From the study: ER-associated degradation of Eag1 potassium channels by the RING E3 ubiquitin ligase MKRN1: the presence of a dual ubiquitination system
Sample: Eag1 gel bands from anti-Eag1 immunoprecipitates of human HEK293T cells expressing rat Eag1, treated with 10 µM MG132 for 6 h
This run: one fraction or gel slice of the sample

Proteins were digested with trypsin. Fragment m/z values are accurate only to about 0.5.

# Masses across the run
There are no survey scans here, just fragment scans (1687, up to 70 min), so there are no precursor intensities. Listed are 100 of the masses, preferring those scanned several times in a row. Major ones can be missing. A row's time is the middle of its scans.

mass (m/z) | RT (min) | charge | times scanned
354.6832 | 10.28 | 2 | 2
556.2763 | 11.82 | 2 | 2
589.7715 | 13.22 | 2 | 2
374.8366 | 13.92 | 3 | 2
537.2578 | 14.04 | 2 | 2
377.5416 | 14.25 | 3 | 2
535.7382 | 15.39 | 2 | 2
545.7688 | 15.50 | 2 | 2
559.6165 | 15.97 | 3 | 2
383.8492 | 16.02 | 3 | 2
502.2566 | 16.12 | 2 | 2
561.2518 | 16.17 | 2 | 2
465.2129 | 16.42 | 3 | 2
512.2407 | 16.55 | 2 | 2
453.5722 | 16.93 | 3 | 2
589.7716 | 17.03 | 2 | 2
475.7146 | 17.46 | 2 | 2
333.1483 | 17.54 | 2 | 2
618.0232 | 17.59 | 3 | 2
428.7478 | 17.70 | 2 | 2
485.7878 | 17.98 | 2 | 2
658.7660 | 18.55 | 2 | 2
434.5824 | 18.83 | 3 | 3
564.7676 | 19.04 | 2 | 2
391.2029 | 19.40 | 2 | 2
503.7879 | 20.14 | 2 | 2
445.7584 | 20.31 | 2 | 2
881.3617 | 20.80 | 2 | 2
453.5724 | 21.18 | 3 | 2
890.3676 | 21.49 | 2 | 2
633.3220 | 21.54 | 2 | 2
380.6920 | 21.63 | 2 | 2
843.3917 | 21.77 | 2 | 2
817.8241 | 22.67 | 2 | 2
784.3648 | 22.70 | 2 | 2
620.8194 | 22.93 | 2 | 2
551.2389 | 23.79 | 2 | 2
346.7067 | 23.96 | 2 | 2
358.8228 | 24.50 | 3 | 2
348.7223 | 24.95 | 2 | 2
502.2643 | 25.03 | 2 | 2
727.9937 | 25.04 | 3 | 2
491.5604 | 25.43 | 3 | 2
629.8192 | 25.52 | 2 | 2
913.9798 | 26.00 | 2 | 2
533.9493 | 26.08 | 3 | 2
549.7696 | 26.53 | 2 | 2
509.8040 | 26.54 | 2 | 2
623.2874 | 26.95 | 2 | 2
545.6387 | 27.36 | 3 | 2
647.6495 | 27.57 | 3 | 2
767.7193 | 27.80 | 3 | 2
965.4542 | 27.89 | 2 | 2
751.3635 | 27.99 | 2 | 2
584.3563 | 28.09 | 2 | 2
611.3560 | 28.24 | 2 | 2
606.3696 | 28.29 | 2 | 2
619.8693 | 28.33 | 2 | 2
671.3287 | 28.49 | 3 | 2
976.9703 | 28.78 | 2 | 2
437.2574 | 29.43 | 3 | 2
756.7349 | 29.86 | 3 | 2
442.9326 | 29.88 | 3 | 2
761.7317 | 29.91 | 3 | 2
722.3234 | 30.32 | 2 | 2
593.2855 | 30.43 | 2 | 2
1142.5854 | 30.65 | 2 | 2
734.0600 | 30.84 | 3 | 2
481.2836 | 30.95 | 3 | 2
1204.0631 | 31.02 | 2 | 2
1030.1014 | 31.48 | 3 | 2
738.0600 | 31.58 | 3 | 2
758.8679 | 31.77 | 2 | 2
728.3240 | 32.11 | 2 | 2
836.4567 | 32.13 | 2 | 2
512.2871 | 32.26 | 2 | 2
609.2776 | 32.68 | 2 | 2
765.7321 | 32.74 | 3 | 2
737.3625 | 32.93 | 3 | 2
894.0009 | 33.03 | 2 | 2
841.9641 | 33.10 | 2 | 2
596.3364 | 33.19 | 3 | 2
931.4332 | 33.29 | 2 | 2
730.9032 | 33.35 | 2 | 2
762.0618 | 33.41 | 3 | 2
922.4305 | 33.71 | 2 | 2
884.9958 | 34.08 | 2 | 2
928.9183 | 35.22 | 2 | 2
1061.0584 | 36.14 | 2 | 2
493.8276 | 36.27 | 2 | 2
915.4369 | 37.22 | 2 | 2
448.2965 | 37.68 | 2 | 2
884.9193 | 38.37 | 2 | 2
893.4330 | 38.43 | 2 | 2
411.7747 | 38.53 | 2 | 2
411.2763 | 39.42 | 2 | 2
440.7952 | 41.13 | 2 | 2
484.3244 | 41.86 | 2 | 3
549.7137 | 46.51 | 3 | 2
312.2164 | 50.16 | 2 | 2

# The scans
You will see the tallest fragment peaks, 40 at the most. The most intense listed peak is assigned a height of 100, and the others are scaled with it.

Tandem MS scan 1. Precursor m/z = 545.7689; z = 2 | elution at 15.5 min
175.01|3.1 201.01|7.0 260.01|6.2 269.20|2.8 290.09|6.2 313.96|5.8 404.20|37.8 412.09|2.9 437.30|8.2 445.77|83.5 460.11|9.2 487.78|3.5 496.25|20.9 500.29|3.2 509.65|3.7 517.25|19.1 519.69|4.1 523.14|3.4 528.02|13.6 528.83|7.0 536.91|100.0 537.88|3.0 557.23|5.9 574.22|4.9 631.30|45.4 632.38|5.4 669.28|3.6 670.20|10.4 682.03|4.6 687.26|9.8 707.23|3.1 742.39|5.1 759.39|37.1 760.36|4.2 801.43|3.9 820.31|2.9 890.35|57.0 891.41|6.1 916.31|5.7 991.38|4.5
Matched peaks: 175.01 (y1), 201.01 (b2), 290.09 (y2), 313.96 (b3-H2O), 404.20 (y3), 445.77 (y7++), 460.11 (b4), 496.25 (y8++), 500.29 (y4-NH3), 517.25 (y4), 536.91 (p-H2O++), 557.23 (b5-NH3), 574.22 (b5), 631.30 (y5), 632.38 (y5 13C), 669.28 (b6-H2O), 670.20 (b6-NH3), 687.26 (b6), 742.39 (y6-NH3), 759.39 (y6), 760.36 (y6 13C), 801.43 (b7), 890.35 (y7), 891.41 (y7 13C), 916.31 (b8), 991.38 (y8)
Peptide call: VTMQNLNDR
Probability: 99%
Competing matches: none

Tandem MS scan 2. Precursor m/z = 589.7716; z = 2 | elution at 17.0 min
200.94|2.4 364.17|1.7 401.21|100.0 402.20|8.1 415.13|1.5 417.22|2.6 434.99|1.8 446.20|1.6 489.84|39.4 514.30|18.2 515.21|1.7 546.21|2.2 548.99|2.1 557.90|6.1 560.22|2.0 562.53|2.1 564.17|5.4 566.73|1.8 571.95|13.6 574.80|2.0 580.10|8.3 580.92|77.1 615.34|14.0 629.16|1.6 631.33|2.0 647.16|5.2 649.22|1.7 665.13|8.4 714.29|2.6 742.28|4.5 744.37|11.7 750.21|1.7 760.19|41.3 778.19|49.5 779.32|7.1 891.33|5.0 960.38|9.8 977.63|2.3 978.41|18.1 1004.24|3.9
Matched peaks: 200.94 (b2), 401.21 (y3), 402.20 (y3 13C), 417.22 (b4-H2O), 489.84 (y8++), 514.30 (y4), 515.21 (y4 13C), 546.21 (b5-H2O), 564.17 (b5), 580.92 (p-H2O++), 615.34 (y5), 647.16 (b6-H2O), 665.13 (b6), 744.37 (y6), 760.19 (b7-H2O), 778.19 (b7), 779.32 (b7 13C), 891.33 (y7), 960.38 (y8-H2O), 978.41 (y8), 1004.24 (b9)
Peptide call: AESM[Oxidation]ETLPER
Probability: 99%
Competing matches: none

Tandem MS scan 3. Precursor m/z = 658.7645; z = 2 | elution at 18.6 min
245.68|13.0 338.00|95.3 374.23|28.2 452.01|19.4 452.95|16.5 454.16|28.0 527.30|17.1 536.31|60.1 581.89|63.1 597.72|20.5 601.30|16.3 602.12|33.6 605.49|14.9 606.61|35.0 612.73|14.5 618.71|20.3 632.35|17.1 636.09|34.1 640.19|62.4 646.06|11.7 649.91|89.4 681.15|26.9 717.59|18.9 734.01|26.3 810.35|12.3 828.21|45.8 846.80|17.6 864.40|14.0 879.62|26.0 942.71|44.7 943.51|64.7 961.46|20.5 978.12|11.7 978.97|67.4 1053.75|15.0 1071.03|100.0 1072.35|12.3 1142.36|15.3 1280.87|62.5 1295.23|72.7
Matched peaks: 338.00 (y2), 374.23 (b3), 527.30 (y8-H2O++), 536.31 (y8++), 581.89 (y4), 602.12 (y9++), 636.09 (b5), 649.91 (p-H2O++), 681.15 (y5), 828.21 (y6), 864.40 (b7), 943.51 (y7), 978.97 (b8), 1071.03 (y8), 1142.36 (b9)
Peptide call: NMQDM[Oxidation]VEDYR
Probability: 99%
Competing matches: none

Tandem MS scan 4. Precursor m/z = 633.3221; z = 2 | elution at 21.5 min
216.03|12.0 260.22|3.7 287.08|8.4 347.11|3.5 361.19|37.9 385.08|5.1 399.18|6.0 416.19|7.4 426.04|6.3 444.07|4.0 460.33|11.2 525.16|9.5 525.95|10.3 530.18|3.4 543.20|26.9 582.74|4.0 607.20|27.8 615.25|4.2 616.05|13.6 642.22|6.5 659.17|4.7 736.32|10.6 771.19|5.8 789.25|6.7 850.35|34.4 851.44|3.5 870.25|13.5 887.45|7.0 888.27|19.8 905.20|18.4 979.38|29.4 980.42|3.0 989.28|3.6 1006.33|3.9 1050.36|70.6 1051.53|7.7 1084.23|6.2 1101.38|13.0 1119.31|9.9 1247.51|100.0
Matched peaks: 216.03 (b2), 260.22 (y2), 287.08 (b3), 361.19 (y3), 399.18 (b4-NH3), 416.19 (b4), 460.33 (y4), 525.95 (y9++), 530.18 (b5), 582.74 (y10++), 607.20 (y5), 642.22 (b6-NH3), 659.17 (b6), 736.32 (y6), 789.25 (b7-NH3), 850.35 (y7), 851.44 (y7 13C), 887.45 (b8-H2O), 888.27 (b8-NH3), 905.20 (b8), 979.38 (y8), 980.42 (y8 13C), 989.28 (b9-NH3), 1006.33 (b9), 1050.36 (y9), 1051.53 (y9 13C), 1101.38 (b10-H2O), 1119.31 (b10)
Peptide call: TNAENEFVTIK
Probability: 99%
Competing matches: none

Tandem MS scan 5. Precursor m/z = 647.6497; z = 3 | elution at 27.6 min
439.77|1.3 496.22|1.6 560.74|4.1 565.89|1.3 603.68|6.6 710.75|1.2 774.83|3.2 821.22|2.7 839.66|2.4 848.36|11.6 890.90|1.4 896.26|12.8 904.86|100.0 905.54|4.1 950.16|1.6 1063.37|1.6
Matched peaks: 560.74 (b10++), 774.83 (b14++), 848.36 (b15++), 896.26 (b16-H2O++ or b16-NH3++), 904.86 (b16++), 1063.37 (y9)
Peptide call: LGEHNIDVLEGNEQFIN
Probability: 90%
Competing matches: none

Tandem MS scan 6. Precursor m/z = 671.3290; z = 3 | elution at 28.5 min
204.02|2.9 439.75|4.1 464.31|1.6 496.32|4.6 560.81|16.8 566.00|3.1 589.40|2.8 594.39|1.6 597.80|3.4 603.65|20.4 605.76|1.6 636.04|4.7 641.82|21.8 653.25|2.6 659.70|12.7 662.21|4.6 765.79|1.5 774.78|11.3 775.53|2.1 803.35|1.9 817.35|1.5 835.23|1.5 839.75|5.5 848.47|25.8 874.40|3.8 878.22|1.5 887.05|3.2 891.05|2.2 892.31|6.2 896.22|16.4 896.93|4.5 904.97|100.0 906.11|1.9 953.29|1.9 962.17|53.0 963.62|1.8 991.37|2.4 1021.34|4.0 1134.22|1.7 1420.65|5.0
Compared with scan 5, this peptide measures about 71.04 Da heavier. Shared peaks include that scan's b10++, b14++, b15++ and b16++.
Matched peaks: 204.02 (y2), 439.75 (b8++), 496.32 (b9++), 560.81 (b10++), 589.40 (b11++), 774.78 (b14++), 848.47 (b15++), 874.40 (y8-H2O), 892.31 (y8), 896.22 (b16-H2O++ or b16-NH3++), 904.97 (b16++), 962.17 (b17++), 991.37 (b9), 1021.34 (y9), 1420.65 (b13)
Peptide call: LGEHNIDVLEGNEQFINA
Probability: 99%
Competing matches: none

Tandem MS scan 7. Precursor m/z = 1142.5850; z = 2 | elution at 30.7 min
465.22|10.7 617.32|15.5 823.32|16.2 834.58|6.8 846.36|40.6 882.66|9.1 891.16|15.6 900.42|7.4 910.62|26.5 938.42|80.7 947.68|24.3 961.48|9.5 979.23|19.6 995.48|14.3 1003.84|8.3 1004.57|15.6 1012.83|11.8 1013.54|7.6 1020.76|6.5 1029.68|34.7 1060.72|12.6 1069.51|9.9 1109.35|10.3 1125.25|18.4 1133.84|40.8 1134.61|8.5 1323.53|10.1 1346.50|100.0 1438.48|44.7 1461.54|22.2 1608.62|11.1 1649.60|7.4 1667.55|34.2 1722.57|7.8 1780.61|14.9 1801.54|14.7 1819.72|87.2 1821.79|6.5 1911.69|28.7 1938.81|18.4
Matched peaks: 465.22 (b4), 617.32 (y5), 823.32 (b7), 846.36 (y7), 910.62 (y16++), 938.42 (b8), 961.48 (y8), 979.23 (y17++), 995.48 (b9), 1003.84 (b18-H2O++), 1012.83 (b18++), 1029.68 (y18++), 1069.51 (b19++), 1109.35 (b10), 1133.84 (p-H2O++), 1323.53 (b12), 1346.50 (y12), 1438.48 (b13), 1461.54 (y13), 1608.62 (y14), 1649.60 (b15-H2O), 1667.55 (b15), 1722.57 (y15), 1780.61 (b16), 1819.72 (y16), 1911.69 (b17), 1938.81 (y17-H2O)
Peptide call: IITHPNFN[Deamidated]GNTLDNDIMLIK
Probability: 99%
Competing matches: none

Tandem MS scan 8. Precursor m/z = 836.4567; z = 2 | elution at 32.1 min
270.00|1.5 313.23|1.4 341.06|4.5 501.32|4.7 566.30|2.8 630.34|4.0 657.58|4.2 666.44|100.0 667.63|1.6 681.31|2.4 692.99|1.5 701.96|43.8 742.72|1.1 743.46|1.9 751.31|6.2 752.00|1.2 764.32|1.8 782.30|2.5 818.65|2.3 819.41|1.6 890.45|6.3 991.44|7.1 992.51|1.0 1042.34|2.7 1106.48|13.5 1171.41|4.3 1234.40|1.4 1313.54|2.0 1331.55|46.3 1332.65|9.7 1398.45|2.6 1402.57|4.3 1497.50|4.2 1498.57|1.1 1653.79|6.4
Matched peaks: 270.00 (b3), 341.06 (b4), 501.32 (y4), 566.30 (b6), 630.34 (y5), 666.44 (y11++), 681.31 (b7), 701.96 (y12++), 743.46 (y6), 751.31 (y13++), 764.32 (b8-H2O), 782.30 (b8), 890.45 (y7), 991.44 (y8), 992.51 (y8 13C), 1042.34 (b10), 1106.48 (y9), 1171.41 (b11), 1313.54 (y11-H2O), 1331.55 (y11), 1332.65 (y11 13C), 1398.45 (b13), 1402.57 (y12), 1497.50 (b14), 1498.57 (b14 13C)
Peptide call: GLVAPQN[Deamidated]TFLENIVR
Probability: 99%
Competing matches: none

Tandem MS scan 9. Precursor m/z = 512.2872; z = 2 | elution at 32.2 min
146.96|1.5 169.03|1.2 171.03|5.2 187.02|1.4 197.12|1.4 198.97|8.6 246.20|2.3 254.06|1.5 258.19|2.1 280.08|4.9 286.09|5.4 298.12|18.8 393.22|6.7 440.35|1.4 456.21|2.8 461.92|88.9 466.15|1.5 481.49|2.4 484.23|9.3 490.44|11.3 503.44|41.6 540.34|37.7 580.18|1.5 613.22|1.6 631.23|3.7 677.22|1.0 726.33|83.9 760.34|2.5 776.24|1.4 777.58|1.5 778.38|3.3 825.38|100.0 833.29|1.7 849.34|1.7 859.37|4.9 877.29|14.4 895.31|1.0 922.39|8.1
Matched peaks: 171.03 (a2), 198.97 (b2), 246.20 (y2), 280.08 (b3-H2O), 298.12 (b3), 393.22 (y3), 456.21 (a4), 461.92 (y7++), 466.15 (b4-H2O), 484.23 (b4), 503.44 (p-H2O++), 540.34 (y4), 613.22 (b5-H2O), 631.23 (b5), 726.33 (y5), 760.34 (b6-H2O), 778.38 (b6), 825.38 (y6), 859.37 (b7-H2O), 877.29 (b7), 922.39 (y7)
Peptide call: TPVWFFVK
Probability: 99%
Competing matches: none

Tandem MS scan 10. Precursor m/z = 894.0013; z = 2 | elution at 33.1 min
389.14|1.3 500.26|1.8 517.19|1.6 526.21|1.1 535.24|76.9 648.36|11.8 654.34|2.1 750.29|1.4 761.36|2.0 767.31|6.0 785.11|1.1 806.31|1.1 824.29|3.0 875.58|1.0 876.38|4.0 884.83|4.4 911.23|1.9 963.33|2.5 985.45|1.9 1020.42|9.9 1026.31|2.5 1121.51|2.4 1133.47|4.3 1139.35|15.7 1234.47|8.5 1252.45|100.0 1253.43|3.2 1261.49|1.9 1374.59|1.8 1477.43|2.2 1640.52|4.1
Matched peaks: 517.19 (y4-H2O), 526.21 (b5), 535.24 (y4), 648.36 (y5), 654.34 (b6), 750.29 (b7-NH3), 761.36 (y6), 767.31 (b7), 806.31 (b8-H2O), 824.29 (b8), 876.38 (y7), 884.83 (p-H2O++), 963.33 (y8), 1020.42 (y9), 1026.31 (b10), 1121.51 (b11-H2O), 1133.47 (y10), 1139.35 (b11), 1234.47 (b12-H2O), 1252.45 (b12), 1253.43 (b12 13C), 1477.43 (b14), 1640.52 (b15)
Peptide call: LAEVLQLGSDILPQYK
Probability: 99%
Competing matches: none

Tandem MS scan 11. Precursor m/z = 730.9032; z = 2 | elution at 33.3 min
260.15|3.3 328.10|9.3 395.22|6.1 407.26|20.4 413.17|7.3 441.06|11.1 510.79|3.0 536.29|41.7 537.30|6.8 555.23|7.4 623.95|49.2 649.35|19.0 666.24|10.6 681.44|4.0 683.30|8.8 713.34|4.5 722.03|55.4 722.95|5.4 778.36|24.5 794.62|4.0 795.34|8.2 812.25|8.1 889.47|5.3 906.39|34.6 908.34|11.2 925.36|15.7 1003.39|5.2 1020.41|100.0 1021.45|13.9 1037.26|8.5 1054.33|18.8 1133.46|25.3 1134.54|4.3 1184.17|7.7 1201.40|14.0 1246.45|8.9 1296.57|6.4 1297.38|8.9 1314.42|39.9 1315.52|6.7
Matched peaks: 260.15 (y2), 328.10 (b3), 407.26 (y3), 413.17 (a4), 441.06 (b4), 510.79 (y8++), 536.29 (y4), 555.23 (b5), 623.95 (y10++), 649.35 (y5), 666.24 (b6-NH3), 681.44 (y11++), 683.30 (b6), 722.03 (p-H2O++), 778.36 (y6), 795.34 (b7-NH3), 812.25 (b7), 889.47 (y7-NH3), 906.39 (y7), 908.34 (b8-NH3), 925.36 (b8), 1003.39 (y8-NH3), 1020.41 (y8), 1021.45 (y8 13C), 1037.26 (b9-NH3), 1054.33 (b9), 1133.46 (y9), 1134.54 (y9 13C), 1201.40 (b10), 1246.45 (y10), 1296.57 (b11-H2O), 1297.38 (b11-NH3), 1314.42 (b11), 1315.52 (b11 13C)
Peptide call: VDLLNQEIEFLK
Probability: 99%
Competing matches: none

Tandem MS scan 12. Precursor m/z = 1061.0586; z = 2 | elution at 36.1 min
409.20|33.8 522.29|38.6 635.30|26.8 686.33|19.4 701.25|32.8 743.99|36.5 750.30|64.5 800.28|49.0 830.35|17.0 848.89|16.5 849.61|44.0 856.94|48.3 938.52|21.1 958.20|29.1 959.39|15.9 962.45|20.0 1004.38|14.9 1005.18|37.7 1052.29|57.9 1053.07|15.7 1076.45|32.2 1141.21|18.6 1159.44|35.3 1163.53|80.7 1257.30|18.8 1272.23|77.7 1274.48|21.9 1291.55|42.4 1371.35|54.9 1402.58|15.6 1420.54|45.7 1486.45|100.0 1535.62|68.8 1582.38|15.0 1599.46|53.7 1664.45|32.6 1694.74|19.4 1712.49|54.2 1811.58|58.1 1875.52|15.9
Matched peaks: 409.20 (y3), 522.29 (y4), 635.30 (y5), 701.25 (b6), 750.30 (y6), 830.35 (b7), 849.61 (y7), 958.20 (b8), 959.39 (b8 13C), 962.45 (y8), 1004.38 (y17++), 1052.29 (p-H2O++), 1076.45 (y9), 1141.21 (b10-H2O), 1159.44 (b10), 1163.53 (y10), 1272.23 (b11), 1274.48 (y11-NH3), 1291.55 (y11), 1371.35 (b12), 1402.58 (y12-H2O), 1420.54 (y12), 1486.45 (b13), 1535.62 (y13), 1599.46 (b14), 1664.45 (y14), 1694.74 (b15-H2O), 1712.49 (b15), 1811.58 (y15), 1875.52 (b16)
Peptide call: IPVFEDEQSNIVDILYVK
Probability: 99%
Competing matches: none

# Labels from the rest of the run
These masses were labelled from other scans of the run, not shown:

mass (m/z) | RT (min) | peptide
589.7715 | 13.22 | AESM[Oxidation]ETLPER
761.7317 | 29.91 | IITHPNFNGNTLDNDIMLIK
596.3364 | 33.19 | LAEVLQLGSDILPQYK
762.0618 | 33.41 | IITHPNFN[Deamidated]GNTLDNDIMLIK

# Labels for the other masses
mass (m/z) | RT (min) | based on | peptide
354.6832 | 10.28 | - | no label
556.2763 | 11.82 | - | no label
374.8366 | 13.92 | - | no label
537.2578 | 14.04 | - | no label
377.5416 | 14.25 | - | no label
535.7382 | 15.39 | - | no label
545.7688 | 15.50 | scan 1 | VTMQNLNDR
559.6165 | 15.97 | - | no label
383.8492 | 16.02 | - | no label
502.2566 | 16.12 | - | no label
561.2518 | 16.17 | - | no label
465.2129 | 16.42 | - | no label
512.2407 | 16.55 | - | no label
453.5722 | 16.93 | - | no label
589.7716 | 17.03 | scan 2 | AESM[Oxidation]ETLPER
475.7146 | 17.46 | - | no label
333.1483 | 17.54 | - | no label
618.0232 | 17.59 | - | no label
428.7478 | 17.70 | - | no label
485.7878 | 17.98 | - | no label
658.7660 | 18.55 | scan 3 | NMQDM[Oxidation]VEDYR
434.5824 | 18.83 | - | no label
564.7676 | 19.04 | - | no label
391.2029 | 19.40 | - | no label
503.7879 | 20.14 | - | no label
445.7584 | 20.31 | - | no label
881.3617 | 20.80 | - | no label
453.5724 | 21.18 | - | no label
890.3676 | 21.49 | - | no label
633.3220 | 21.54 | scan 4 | TNAENEFVTIK
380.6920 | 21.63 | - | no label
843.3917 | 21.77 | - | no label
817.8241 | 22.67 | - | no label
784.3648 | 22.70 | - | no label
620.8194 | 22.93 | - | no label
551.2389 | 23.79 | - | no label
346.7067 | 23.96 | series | probably an ethoxylated polymer, one of a series with steps of C2H4O
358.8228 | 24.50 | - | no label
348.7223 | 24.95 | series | probably an ethoxylated polymer, one of a series with steps of C2H4O
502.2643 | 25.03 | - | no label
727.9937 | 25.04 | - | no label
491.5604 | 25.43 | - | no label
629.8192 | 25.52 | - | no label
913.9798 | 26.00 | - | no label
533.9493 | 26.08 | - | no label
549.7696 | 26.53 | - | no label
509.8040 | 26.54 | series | probably an ethoxylated polymer, one of a series with steps of C2H4O
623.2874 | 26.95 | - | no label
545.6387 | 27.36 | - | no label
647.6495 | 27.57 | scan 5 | LGEHNIDVLEGNEQFIN
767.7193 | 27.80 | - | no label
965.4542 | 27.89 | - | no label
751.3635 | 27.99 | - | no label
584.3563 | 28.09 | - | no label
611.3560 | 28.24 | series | probably an ethoxylated polymer, one of a series with steps of C2H4O
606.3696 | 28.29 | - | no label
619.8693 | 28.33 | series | probably an ethoxylated polymer, one of a series with steps of C2H4O
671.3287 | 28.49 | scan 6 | LGEHNIDVLEGNEQFINA
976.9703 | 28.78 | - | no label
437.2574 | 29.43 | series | probably an ethoxylated polymer, one of a series with steps of C2H4O
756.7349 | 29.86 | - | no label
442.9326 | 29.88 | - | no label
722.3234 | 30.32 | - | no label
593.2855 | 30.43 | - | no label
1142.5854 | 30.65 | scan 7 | IITHPNFN[Deamidated]GNTLDNDIMLIK
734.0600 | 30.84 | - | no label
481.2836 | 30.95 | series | probably an ethoxylated polymer, one of a series with steps of C2H4O
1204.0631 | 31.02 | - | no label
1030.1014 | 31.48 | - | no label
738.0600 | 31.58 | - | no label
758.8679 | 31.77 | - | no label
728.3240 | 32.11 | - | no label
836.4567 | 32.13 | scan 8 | GLVAPQN[Deamidated]TFLENIVR
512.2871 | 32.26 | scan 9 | TPVWFFVK
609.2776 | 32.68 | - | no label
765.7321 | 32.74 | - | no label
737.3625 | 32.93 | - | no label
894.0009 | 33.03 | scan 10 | LAEVLQLGSDILPQYK
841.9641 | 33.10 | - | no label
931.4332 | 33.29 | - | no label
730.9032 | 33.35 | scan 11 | VDLLNQEIEFLK
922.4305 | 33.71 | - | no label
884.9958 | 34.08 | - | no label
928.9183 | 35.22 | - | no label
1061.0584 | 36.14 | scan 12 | IPVFEDEQSNIVDILYVK
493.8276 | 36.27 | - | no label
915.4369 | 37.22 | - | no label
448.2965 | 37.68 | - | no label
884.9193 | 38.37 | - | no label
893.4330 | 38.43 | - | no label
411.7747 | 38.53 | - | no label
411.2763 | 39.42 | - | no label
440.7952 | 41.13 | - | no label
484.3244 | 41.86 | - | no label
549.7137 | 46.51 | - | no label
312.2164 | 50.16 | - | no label